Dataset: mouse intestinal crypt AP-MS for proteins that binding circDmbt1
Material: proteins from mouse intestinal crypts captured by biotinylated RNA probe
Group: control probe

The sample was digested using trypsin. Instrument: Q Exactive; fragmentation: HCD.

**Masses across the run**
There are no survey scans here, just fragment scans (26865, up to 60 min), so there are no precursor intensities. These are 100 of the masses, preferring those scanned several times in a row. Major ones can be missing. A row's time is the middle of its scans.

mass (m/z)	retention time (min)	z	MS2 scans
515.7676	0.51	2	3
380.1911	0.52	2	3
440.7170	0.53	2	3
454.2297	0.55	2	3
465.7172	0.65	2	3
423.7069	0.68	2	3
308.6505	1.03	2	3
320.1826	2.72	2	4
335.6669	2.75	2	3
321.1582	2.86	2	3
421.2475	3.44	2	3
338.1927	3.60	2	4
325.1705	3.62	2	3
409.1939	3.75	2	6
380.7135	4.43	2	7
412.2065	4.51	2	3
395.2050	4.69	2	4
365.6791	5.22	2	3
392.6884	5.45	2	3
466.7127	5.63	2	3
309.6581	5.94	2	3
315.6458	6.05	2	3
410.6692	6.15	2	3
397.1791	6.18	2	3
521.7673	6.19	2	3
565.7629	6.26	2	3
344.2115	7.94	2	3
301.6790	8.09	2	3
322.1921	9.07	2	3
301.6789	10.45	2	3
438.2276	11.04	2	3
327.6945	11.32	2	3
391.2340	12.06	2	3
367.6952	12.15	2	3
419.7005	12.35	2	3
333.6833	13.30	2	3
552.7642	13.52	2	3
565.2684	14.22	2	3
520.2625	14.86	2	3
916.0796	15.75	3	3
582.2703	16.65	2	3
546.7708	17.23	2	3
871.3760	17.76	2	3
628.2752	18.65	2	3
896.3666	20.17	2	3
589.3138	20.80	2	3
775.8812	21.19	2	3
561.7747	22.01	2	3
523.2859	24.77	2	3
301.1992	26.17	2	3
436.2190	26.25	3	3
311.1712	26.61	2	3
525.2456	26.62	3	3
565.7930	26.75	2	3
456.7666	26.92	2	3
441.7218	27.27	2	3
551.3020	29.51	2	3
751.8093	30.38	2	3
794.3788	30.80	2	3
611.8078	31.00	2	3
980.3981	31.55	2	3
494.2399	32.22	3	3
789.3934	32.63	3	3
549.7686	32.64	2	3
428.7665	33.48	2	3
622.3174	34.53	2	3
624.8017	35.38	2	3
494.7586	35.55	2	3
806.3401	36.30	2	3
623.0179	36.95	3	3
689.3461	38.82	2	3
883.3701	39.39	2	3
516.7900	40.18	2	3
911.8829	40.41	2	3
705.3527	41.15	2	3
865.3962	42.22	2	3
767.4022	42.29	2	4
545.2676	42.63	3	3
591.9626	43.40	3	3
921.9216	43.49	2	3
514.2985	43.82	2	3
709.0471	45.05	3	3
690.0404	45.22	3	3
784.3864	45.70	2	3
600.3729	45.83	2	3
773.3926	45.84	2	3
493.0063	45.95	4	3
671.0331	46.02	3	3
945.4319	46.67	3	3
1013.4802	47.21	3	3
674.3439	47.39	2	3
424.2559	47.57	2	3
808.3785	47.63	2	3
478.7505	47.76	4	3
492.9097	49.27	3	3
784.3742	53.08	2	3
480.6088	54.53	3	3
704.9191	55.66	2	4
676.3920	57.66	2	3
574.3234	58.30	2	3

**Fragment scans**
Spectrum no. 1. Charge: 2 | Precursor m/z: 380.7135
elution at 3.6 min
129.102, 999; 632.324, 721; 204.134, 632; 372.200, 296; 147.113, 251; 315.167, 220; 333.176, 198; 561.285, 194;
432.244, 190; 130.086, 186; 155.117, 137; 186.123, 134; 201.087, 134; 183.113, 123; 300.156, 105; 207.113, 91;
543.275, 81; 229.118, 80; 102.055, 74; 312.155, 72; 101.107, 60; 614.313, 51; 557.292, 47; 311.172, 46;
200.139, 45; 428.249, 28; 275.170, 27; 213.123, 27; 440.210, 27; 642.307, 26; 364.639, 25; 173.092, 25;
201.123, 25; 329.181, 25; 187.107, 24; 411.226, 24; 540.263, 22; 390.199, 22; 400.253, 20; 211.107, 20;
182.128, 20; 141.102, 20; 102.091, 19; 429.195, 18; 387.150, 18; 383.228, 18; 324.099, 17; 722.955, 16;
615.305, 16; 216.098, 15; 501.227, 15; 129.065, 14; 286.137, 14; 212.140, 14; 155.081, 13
Labelled peaks: a1+ at 101.107, imm E at 102.055, y1-H2O+ at 129.102, y1-NH3+ at 130.086, y1+ at 147.113, internal AE-CO at 173.092, b2-H2O+ at 182.128, b2-NH3+ at 183.113, y2-H2O+ at 186.123, y2-NH3+ at 187.107, b2+ at 200.139, internal AE at 201.087, internal EV-CO at 201.123, y2+ at 204.134, internal EV-H2O at 211.107, internal EV at 229.118, internal VEG at 286.137, internal AEV at 300.156, b3-H2O+ at 311.172, b3-NH3+ at 312.155, y3-H2O+ at 315.167, b3+ at 329.181, y3+ at 333.176, parent-NH3++ at 372.200, a4+ at 400.253, b4-NH3+ at 411.226, b4+ at 428.249, internal AEVE at 429.195, y4+ at 432.244, b5-NH3+ at 540.263, y5-H2O+ at 543.275, b5+ at 557.292, y5+ at 561.285, b6+ at 614.313, y6+ at 632.324
What it could be:
- KAEVEGK 99%

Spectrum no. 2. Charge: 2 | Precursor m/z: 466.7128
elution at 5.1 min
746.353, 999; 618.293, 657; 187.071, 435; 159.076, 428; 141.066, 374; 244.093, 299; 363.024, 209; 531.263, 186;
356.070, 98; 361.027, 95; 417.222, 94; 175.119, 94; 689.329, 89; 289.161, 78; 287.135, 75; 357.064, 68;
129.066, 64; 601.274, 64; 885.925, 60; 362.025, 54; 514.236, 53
Labelled peaks: internal GA at 129.066, a2+ at 159.076, y1+ at 175.119, b2+ at 187.071, b3+ at 244.093, y2+ at 289.161, y3+ at 417.222, y4-NH3+ at 514.236, y4+ at 531.263, y5-NH3+ at 601.274, y5+ at 618.293, y6+ at 689.329, y7+ at 746.353
What it could be:
- GEGASNQNR 99%

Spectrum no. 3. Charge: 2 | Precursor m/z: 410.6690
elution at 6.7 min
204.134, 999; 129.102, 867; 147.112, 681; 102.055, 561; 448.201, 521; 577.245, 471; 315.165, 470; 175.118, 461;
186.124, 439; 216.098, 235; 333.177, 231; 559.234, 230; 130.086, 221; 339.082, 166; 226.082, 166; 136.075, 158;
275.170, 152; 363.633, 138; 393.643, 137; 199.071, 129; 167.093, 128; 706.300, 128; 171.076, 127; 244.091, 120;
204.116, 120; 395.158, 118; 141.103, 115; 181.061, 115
Labelled peaks: imm E at 102.055, y1-H2O+ at 129.102, y1-NH3+ at 130.086, y1+ at 147.112, y2-H2O+ at 186.124, y2+ at 204.134, a2+ at 216.098, b2-H2O+ at 226.082, b2+ at 244.091, y3-H2O+ at 315.165, y3+ at 333.177, y4+ at 448.201, y5-H2O+ at 559.234, y5+ at 577.245
What it could be:
- NEEDEGK 99%

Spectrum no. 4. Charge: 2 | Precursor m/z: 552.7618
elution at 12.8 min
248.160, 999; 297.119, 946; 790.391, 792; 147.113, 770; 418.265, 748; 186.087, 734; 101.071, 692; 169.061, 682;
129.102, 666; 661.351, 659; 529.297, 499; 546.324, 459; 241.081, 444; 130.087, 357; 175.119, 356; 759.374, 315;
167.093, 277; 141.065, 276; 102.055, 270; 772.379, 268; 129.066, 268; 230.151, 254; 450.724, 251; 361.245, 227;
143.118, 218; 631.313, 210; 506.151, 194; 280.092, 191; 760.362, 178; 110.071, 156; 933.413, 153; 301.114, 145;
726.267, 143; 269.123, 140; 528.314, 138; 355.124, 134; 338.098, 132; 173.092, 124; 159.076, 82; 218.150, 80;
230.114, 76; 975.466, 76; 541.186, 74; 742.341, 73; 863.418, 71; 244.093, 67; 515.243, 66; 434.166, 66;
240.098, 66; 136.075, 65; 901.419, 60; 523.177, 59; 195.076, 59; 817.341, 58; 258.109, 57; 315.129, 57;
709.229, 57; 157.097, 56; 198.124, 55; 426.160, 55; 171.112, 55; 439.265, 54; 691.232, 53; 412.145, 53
Labelled peaks: imm Q at 101.071, a1+ at 102.055, y1-H2O+ at 129.102, y1-NH3+ at 130.087, internal GL-CO at 143.118, y1+ at 147.113, a2+ at 159.076, b2-H2O+ at 169.061, internal GL at 171.112, internal GQ at 186.087, internal QE-CO at 230.114, y2-H2O+ at 230.151, internal QE-H2O at 240.098, internal DQ at 244.093, y2+ at 248.160, internal QE at 258.109, b3-H2O+ at 297.119, internal DQG at 301.114, b3+ at 315.129, y3+ at 361.245, y4+ at 418.265, b4-H2O+ at 426.160, y8-H2O++ at 450.724, y5-H2O+ at 528.314, y5-NH3+ at 529.297, b5-H2O+ at 541.186, y5+ at 546.324, y6+ at 661.351, b7-H2O+ at 726.267, y7-H2O+ at 772.379, y7+ at 790.391, y8-NH3+ at 901.419, y9+ at 975.466
What it could be:
- EGQEDQGLTK 99%

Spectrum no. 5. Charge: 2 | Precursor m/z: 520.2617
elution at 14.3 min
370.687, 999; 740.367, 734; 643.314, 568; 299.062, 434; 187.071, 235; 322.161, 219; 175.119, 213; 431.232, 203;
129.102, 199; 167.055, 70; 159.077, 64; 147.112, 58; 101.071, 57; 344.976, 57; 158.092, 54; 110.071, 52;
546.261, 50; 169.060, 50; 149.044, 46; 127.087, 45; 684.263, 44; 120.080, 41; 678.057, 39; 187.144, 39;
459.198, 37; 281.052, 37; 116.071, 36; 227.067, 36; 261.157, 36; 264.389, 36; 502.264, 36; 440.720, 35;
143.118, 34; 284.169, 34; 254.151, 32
Labelled peaks: imm Q at 101.071, y1-NH3+ at 158.092, a2+ at 159.077, b2-H2O+ at 169.060, y1+ at 175.119, b2+ at 187.071, y5++ at 322.161, y6++ at 370.687, y3+ at 431.232, y4+ at 546.261, y5+ at 643.314, y6+ at 740.367
What it could be:
- EGIPPDQQR 99%

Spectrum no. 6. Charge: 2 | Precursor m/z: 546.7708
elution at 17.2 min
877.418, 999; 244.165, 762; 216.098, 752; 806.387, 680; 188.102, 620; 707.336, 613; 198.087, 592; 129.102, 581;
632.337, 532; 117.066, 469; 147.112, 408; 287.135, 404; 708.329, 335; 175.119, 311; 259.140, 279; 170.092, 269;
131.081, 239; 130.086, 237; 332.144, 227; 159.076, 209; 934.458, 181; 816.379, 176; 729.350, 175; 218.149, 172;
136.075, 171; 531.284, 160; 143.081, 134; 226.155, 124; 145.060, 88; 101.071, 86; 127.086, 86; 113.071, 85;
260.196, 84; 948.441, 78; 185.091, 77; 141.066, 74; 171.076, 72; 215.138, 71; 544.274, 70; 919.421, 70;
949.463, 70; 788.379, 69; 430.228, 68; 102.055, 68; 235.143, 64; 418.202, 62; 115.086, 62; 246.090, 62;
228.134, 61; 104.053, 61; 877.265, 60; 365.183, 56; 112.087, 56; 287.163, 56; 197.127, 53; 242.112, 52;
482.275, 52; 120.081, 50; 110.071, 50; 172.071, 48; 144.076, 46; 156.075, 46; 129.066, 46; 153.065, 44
Labelled peaks: internal GA-CO at 101.071, imm E at 102.055, internal SG-CO at 117.066, internal GA at 129.066, y1-H2O+ at 129.102, y1-NH3+ at 130.086, a2+ at 131.081, imm Y at 136.075, b2-H2O+ at 141.066, internal NG-CO at 144.076, internal SG at 145.060, y1+ at 147.112, b2+ at 159.076, internal NG at 172.071, a3+ at 188.102, b3-H2O+ at 198.087, b3+ at 216.098, y2-H2O+ at 226.155, internal GAV at 228.134, y2+ at 244.165, a4+ at 259.140, b4+ at 287.135, y4+ at 430.228, y5+ at 544.274, y6+ at 707.336, y9+ at 934.458
What it could be:
- ASGAVYNGEPK 99%

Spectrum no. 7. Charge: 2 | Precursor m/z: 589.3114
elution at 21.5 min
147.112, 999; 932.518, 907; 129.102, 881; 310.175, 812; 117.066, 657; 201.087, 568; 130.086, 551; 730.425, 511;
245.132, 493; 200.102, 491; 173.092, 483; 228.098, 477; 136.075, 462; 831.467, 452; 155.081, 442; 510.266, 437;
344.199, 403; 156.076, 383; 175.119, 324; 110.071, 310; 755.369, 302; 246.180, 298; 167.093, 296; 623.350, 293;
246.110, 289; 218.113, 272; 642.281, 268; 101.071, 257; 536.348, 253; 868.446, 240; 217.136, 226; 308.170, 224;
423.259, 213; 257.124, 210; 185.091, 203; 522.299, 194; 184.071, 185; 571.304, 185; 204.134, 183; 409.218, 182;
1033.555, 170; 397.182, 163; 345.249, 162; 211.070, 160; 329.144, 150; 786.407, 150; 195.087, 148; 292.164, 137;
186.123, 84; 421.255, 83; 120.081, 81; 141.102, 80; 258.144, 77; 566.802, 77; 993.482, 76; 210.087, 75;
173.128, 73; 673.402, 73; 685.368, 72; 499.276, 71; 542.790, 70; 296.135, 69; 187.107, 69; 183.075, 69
Labelled peaks: imm H at 110.071, a1+ at 117.066, y1-H2O+ at 129.102, y1-NH3+ at 130.086, imm Y at 136.075, y1+ at 147.112, internal GH-CO at 167.093, internal GH at 195.087, a2+ at 218.113, b2-H2O+ at 228.098, b2+ at 246.110, y2-H2O+ at 292.164, internal TGH at 296.135, internal GHL at 308.170, y2+ at 310.175, b3-H2O+ at 329.144, internal TTGH at 397.182, internal TGHL at 409.218, internal GHLI at 421.255, y3+ at 423.259, y4+ at 536.348, b6+ at 642.281, y5+ at 673.402, y6+ at 730.425, b7+ at 755.369, y7+ at 831.467, b8+ at 868.446, y8+ at 932.518, y9+ at 1033.555
What it could be:
- [Carbamidomethyl]-STTTGHLIYK 85%

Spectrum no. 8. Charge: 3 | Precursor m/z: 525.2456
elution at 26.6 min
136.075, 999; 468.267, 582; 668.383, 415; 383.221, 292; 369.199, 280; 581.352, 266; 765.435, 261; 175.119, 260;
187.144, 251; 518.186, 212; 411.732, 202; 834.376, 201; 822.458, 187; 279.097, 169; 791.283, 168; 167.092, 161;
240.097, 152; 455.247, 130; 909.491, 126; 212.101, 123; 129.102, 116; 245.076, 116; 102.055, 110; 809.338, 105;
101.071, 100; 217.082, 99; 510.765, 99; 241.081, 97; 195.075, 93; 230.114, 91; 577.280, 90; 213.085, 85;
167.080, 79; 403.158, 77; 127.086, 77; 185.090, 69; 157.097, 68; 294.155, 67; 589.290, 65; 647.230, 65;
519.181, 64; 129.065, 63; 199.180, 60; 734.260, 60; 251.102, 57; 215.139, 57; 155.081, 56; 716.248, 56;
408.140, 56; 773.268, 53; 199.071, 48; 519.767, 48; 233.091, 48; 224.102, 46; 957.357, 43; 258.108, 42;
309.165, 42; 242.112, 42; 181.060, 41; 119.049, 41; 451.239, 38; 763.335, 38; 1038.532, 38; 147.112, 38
Labelled peaks: a1+ at 101.071, imm E at 102.055, internal GP-CO at 127.086, imm Y at 136.075, internal GP at 155.081, internal PS-CO at 157.097, internal PS-H2O at 167.080, y1+ at 175.119, internal PS at 185.090, internal ES-H2O at 199.071, internal ES at 217.082, internal SGP-H2O at 224.102, a2+ at 230.114, b2-H2O+ at 240.097, b2-NH3+ at 241.081, internal SGP at 242.112, internal DE at 245.076, internal YD-CO at 251.102, b2+ at 258.108, internal YD at 279.097, internal VH[Carbamidomethyl] at 294.155, y2+ at 369.199, y6++ at 383.221, b3-H2O+ at 403.158, internal EYD at 408.140, y7++ at 411.732, y3-NH3+ at 451.239, y8++ at 455.247, y3+ at 468.267, y9-H2O++ at 510.765, b4-H2O+ at 518.186, y9++ at 519.767, y10++ at 577.280, y4+ at 581.352, b5-H2O+ at 647.230, y5+ at 668.383, b6-H2O+ at 734.260, y6+ at 765.435, b7-H2O+ at 791.283, y7+ at 822.458, y8+ at 909.491, y9+ at 1038.532
What it could be:
- QEYDESGPSIVH[Carbamidomethyl]R 90%

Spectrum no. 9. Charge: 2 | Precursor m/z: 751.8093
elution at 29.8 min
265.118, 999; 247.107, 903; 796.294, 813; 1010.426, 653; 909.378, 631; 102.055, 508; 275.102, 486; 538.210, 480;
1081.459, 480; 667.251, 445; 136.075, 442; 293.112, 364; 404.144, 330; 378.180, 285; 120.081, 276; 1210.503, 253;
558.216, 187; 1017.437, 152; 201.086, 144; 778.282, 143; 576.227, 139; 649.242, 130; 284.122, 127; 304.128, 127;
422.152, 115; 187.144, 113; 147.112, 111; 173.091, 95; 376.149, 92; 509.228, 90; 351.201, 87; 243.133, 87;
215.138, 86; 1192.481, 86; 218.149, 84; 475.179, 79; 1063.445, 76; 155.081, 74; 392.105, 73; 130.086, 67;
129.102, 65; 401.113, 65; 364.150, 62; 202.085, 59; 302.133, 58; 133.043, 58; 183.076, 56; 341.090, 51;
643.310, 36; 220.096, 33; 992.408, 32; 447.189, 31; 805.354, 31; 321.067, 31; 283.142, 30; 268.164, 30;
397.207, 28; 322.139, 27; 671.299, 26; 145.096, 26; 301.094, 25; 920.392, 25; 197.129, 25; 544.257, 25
Labelled peaks: a1+ at 102.055, y1-H2O+ at 129.102, y1-NH3+ at 130.086, imm C(cam) at 133.043, imm Y at 136.075, internal AT-CO at 145.096, y1+ at 147.112, internal AT-H2O at 155.081, internal AT at 173.091, internal EA-H2O at 183.076, internal TL-CO at 187.144, internal TL-H2O at 197.129, internal EA at 201.086, internal TL at 215.138, y2+ at 218.149, internal LE at 243.133, a2+ at 265.118, b2-H2O+ at 275.102, internal EAT-H2O at 284.122, b2+ at 293.112, internal EAT at 302.133, internal C[Carbamidomethyl]C[Carbamidomethyl] at 321.067, internal YEA at 364.150, y3+ at 378.180, internal C[Carbamidomethyl]C[Carbamidomethyl]A at 392.105, b3-H2O+ at 404.144, b3+ at 422.152, b4-H2O+ at 475.179, y4+ at 538.210, b5-H2O+ at 576.227, y5-H2O+ at 649.242, y5+ at 667.251, y6-H2O+ at 778.282, y6+ at 796.294, y7+ at 909.378, y8-H2O+ at 992.408, y8+ at 1010.426, y9-H2O+ at 1063.445, y9+ at 1081.459, y10+ at 1210.503
What it could be:
- EYEATLEEC[Carbamidomethyl]C[Carbamidomethyl]AK 99%

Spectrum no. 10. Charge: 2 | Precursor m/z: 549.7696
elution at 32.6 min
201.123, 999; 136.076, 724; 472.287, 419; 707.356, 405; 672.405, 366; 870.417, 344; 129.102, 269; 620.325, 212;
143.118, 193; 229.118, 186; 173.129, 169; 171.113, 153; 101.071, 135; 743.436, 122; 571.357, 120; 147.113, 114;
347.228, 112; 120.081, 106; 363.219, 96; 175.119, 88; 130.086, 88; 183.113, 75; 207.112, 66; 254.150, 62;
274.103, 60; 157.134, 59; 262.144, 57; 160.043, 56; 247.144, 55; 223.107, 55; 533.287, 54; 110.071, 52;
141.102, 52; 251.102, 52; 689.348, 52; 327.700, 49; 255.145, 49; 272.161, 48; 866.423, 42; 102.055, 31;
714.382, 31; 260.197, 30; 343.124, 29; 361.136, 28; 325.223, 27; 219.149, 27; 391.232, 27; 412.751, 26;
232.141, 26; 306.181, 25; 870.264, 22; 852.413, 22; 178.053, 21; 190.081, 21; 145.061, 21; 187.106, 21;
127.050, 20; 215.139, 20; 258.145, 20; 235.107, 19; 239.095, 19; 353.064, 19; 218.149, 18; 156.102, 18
Labelled peaks: imm E at 102.055, internal SG-H2O at 127.050, y1-H2O+ at 129.102, y1-NH3+ at 130.086, imm Y at 136.076, internal SG at 145.061, y1+ at 147.113, a2+ at 201.123, internal YS-CO at 223.107, b2+ at 229.118, internal YS at 251.102, y5-H2O++ at 258.145, y2+ at 260.197, internal SGE at 274.103, y3+ at 347.228, internal SSGE at 361.136, y5+ at 533.287, y6+ at 620.325, y7-H2O+ at 689.348, y7+ at 707.356, y8-H2O+ at 852.413, y8+ at 870.417
What it could be:
- DLYSSGESIK 99%

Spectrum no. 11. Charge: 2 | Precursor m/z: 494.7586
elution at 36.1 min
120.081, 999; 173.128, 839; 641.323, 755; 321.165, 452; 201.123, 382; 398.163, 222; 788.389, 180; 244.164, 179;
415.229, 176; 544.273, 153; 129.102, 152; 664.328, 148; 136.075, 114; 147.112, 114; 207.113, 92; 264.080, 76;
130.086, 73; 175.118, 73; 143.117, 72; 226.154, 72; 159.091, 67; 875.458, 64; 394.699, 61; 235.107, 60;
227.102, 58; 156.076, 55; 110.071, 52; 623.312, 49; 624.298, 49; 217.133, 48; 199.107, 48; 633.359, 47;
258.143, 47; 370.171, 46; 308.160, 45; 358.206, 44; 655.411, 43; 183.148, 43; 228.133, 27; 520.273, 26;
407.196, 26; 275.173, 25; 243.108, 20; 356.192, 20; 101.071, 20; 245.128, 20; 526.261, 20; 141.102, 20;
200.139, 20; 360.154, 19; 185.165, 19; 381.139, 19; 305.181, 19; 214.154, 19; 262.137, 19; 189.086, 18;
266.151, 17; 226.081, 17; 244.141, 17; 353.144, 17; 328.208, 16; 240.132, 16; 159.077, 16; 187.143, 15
Labelled peaks: imm F at 120.081, y1-H2O+ at 129.102, y1-NH3+ at 130.086, y1+ at 147.112, a2+ at 173.128, internal PE-CO at 199.107, b2+ at 201.123, internal FP-CO at 217.133, y2-H2O+ at 226.154, internal PE at 227.102, y2+ at 244.164, internal FP at 245.128, y6++ at 321.165, y3+ at 358.206, y7++ at 394.699, internal PEGN at 398.163, y4+ at 415.229, y5-H2O+ at 526.261, y5+ at 544.273, y6-H2O+ at 623.312, y6-NH3+ at 624.298, y6+ at 641.323, y7+ at 788.389
What it could be:
- SLFPEGNPK 99%

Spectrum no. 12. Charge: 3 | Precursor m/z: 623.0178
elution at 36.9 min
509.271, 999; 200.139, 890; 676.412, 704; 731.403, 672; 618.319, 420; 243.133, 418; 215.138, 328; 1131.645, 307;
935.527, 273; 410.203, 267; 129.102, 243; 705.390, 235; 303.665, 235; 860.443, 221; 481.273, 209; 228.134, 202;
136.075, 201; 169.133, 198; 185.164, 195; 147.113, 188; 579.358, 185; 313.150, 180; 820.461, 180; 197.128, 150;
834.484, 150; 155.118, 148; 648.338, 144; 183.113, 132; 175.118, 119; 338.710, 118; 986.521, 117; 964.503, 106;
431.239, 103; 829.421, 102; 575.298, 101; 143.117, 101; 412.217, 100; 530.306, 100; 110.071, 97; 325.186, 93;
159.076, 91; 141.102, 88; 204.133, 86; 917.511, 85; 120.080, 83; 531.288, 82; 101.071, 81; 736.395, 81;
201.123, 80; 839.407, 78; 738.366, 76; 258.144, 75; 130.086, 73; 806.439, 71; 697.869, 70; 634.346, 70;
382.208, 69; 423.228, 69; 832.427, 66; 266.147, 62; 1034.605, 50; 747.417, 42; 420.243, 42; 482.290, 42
Labelled peaks: imm H at 110.071, y1-H2O+ at 129.102, y1-NH3+ at 130.086, y1+ at 147.113, internal TG at 159.076, internal VP-CO at 169.133, internal VT-H2O at 183.113, internal VP at 197.128, a2+ at 200.139, internal VT at 201.123, b2+ at 228.134, internal VTG at 258.144, internal PSGA at 313.150, b3+ at 325.186, y6++ at 338.710, internal PPSGA at 410.203, internal PSGAV at 412.217, internal PPHV at 431.239, a5+ at 481.273, b5+ at 509.271, internal PPHVV at 530.306, y5+ at 579.358, y6+ at 676.412, b8+ at 736.395, y17++ at 820.461, y8+ at 834.484, y9-H2O+ at 917.511, y9+ at 935.527, y10+ at 1034.605, y11+ at 1131.645
What it could be:
- NLPPSGAVPVTGTPPHVVK 99%

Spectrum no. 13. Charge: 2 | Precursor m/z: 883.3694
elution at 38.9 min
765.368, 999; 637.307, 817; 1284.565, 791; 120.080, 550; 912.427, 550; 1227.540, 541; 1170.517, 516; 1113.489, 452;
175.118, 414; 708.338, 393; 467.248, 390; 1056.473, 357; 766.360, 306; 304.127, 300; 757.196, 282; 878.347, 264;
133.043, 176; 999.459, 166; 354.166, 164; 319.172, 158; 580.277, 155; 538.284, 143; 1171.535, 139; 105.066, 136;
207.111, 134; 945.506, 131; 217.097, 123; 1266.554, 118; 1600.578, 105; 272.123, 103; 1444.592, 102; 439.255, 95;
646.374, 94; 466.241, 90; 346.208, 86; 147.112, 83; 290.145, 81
Labelled peaks: imm F at 120.080, imm C(cam) at 133.043, y1+ at 175.118, a2+ at 207.111, b2-H2O+ at 217.097, b3-H2O+ at 304.127, y3+ at 319.172, y4+ at 466.241, y6+ at 580.277, y7+ at 637.307, y8+ at 708.338, y9+ at 765.368, y10+ at 912.427, y11+ at 999.459, y12+ at 1056.473, y13+ at 1113.489, y14+ at 1170.517, y15+ at 1227.540, y16-H2O+ at 1266.554, y16+ at 1284.565, y17+ at 1444.592
What it could be:
- FSSC[Carbamidomethyl]GGGGGSFGAGGGFGSR 99%

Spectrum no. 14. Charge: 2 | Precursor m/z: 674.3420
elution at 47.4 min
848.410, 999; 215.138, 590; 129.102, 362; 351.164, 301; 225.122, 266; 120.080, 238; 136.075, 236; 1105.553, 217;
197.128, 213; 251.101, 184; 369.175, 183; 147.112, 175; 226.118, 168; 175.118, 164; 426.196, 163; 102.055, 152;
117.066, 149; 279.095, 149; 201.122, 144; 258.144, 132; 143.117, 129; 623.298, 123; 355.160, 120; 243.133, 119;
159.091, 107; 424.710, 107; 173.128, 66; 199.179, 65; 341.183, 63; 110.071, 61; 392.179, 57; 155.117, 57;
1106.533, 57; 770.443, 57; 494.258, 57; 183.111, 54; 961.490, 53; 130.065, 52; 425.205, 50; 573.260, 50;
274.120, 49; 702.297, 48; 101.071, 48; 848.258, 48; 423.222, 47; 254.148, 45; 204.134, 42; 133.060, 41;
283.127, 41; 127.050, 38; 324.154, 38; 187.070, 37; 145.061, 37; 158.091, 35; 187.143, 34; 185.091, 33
Labelled peaks: imm Q at 101.071, a1+ at 102.055, internal GS-CO at 117.066, imm F at 120.080, internal GS-H2O at 127.050, y1-H2O+ at 129.102, internal GS at 145.061, y1+ at 147.112, internal SL-CO at 173.128, internal SL-H2O at 183.111, internal SL at 201.122, a2+ at 215.138, b2-H2O+ at 225.122, internal PQ at 226.118, b2+ at 243.133, y2-H2O+ at 258.144, internal PQE at 355.160, b4-H2O+ at 369.175, y3+ at 423.222, y7++ at 424.710, internal PQEA at 426.196, y4+ at 494.258, internal PQEAF at 573.260, y5+ at 623.298, y7+ at 848.410, y8+ at 961.490, y10+ at 1105.553
What it could be:
- ELGSLPQEAFEK 99%

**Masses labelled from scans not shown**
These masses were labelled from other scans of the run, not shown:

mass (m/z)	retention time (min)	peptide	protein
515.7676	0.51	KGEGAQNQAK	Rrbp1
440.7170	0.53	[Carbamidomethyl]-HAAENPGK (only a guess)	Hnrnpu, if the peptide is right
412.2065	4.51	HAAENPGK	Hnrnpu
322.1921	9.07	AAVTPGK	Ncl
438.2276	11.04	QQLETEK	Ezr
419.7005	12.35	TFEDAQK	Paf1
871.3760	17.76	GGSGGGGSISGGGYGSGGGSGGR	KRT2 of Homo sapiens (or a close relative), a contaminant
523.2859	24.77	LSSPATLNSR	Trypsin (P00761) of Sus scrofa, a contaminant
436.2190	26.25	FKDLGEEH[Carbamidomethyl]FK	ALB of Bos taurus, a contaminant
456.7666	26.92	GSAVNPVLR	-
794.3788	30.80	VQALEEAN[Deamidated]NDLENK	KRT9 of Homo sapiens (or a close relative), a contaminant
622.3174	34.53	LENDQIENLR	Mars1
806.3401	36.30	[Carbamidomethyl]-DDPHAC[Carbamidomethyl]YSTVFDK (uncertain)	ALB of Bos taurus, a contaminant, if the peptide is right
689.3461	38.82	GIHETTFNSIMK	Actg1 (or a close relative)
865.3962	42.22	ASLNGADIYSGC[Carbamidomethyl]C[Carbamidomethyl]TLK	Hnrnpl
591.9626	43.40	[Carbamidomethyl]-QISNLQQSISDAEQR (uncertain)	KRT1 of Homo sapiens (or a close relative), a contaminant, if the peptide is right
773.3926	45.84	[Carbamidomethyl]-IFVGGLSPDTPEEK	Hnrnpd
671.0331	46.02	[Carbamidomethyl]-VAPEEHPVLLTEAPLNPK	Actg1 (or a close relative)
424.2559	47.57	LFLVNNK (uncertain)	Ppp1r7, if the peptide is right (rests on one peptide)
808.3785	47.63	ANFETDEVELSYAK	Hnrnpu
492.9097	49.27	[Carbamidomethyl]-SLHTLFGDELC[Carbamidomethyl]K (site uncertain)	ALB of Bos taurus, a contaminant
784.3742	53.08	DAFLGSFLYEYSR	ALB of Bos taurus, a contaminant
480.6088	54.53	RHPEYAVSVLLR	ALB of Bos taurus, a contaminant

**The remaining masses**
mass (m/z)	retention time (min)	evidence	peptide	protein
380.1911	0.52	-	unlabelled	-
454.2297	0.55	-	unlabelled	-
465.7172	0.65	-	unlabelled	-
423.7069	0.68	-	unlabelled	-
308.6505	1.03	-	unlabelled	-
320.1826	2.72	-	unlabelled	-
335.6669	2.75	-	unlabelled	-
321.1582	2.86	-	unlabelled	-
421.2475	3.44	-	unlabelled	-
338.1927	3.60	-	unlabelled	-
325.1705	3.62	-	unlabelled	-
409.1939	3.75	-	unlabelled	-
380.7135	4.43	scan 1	KAEVEGK	Hnrnpu
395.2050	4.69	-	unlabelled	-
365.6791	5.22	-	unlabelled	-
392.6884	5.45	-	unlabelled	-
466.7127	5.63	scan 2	GEGASNQNR	Rrbp1
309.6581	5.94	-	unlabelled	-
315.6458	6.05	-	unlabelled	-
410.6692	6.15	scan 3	NEEDEGK	a variant or close relative of Hnrnpd
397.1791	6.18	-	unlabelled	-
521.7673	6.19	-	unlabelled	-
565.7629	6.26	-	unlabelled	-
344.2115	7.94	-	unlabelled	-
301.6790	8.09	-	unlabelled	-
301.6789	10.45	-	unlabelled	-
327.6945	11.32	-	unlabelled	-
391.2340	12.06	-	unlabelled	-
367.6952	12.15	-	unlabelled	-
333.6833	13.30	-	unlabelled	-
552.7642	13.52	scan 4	EGQEDQGLTK	Ptbp1 (or a close relative)
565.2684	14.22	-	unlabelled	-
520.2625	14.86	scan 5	EGIPPDQQR	Rps27a (or a close relative)
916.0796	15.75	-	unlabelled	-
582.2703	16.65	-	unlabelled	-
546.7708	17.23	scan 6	ASGAVYNGEPK	Sgpl1
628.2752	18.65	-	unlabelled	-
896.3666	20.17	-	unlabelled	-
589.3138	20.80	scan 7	[Carbamidomethyl]-STTTGHLIYK	Eef1a1 (or a close relative)
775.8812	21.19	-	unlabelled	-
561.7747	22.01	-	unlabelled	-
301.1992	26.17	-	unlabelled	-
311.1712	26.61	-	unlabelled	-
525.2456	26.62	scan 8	QEYDESGPSIVH[Carbamidomethyl]R	Actg1 (or a close relative)
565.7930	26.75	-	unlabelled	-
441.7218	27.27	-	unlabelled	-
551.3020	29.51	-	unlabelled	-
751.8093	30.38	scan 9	EYEATLEEC[Carbamidomethyl]C[Carbamidomethyl]AK	ALB of Bos taurus, a contaminant
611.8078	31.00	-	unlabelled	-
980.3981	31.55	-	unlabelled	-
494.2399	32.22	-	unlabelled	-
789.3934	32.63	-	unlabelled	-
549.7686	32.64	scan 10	DLYSSGESIK	Muc2
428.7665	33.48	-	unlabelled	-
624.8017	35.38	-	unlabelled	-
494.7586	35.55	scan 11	SLFPEGNPK	Myo1a
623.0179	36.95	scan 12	NLPPSGAVPVTGTPPHVVK	G3bp1
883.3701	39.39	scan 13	FSSC[Carbamidomethyl]GGGGGSFGAGGGFGSR	KRT1 of Homo sapiens (or a close relative), a contaminant
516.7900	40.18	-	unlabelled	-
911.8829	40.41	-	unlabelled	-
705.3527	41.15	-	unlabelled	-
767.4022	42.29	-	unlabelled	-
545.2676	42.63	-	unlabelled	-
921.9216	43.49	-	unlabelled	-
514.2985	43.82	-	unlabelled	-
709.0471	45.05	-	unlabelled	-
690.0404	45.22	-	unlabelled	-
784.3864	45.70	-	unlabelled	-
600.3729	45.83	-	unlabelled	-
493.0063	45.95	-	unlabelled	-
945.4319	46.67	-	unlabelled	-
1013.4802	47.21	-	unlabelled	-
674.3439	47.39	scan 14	ELGSLPQEAFEK	Smc3
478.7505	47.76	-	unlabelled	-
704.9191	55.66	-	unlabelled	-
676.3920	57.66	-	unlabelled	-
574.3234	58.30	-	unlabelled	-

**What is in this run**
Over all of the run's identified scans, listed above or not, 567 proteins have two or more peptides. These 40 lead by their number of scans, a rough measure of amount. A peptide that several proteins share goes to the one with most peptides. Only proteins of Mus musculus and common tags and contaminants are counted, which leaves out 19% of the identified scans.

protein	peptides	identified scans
Myosin-9 (Myh9, Q8VDD5)	104	197
Albumin (ALB, P02769, Bos taurus), a common contaminant	60	191
Keratin, type II cytoskeletal 1 (KRT1, P04264, Homo sapiens), a common contaminant	49	137
Heterogeneous nuclear ribonucleoprotein U (Hnrnpu, Q8VEK3)	58	126
Myosin-14 (Myh14, Q6URW6)	82	108
Keratin, type I cytoskeletal 10 (KRT10, P13645, Homo sapiens), a common contaminant	46	103
Keratin, type II cytoskeletal 2 epidermal (KRT2, P35908, Homo sapiens), a common contaminant	50	89
Ribosome-binding protein 1 (Rrbp1, Q99PL5)	50	81
Actin, cytoplasmic 2 (Actg1, P63260)	30	76
Trypsin (P00761, Sus scrofa), a common contaminant	30	72
Keratin, type I cytoskeletal 9 (KRT9, P35527, Homo sapiens), a common contaminant	33	71
Unconventional myosin-VIIb (Myo7b, Q99MZ6)	57	66
Elongation factor 1-alpha 1 (Eef1a1, P10126)	30	61
Nucleolin (Ncl, P09405)	37	58
Heterogeneous nuclear ribonucleoprotein L (Hnrnpl, Q8R081)	26	58
Heterogeneous nuclear ribonucleoprotein U-like protein 2 (Hnrnpul2, Q00PI9)	30	52
Sodium/potassium-transporting ATPase subunit alpha-1 (Atp1a1, Q8VDN2)	34	49
Heat shock cognate 71 kDa protein (Hspa8, P63017)	30	47
Myosin-11 (Myh11, O08638)	40	46
Heterogeneous nuclear ribonucleoprotein M (Hnrnpm, Q9D0E1)	33	46
Clathrin heavy chain 1 (Cltc, Q68FD5)	37	44
Heterogeneous nuclear ribonucleoprotein K (Hnrnpk, P61979)	22	44
Ras GTPase-activating-like protein IQGAP1 (Iqgap1, Q9JKF1)	34	41
Probable ATP-dependent RNA helicase DDX5 (Ddx5, Q61656)	32	41
Splicing factor, proline- and glutamine-rich (Sfpq, Q8VIJ6)	22	41
Polypyrimidine tract-binding protein 1 (Ptbp1, P17225)	21	40
Staphylococcal nuclease domain-containing protein 1 (Snd1, Q78PY7)	34	39
Y-box-binding protein 1 (Ybx1, P62960)	17	39
Vigilin (Hdlbp, Q8VDJ3)	31	38
Unconventional myosin-VI (Myo6, Q64331)	32	37
Leucine-rich PPR motif-containing protein, mitochondrial (Lrpprc, Q6PB66)	32	37
Bifunctional glutamate/proline--tRNA ligase (Eprs1, Q8CGC7)	30	37
Unconventional myosin-Ia (Myo1a, O88329)	29	37
Polyadenylate-binding protein 1 (Pabpc1, P29341)	28	37
Dolichyl-diphosphooligosaccharide--protein glycosyltransferase subunit 1 (Rpn1, Q91YQ5)	28	37
Heterogeneous nuclear ribonucleoprotein D0 (Hnrnpd, Q60668)	21	36
Constitutive coactivator of PPAR-gamma-like protein 1 (FAM120A, Q6A0A9)	27	35
Peroxisomal bifunctional enzyme (Ehhadh, Q9DBM2)	26	35
Band 4.1-like protein 3 (Epb41l3, Q9WV92)	28	34
Lupus La protein homolog (Ssb, P32067)	21	34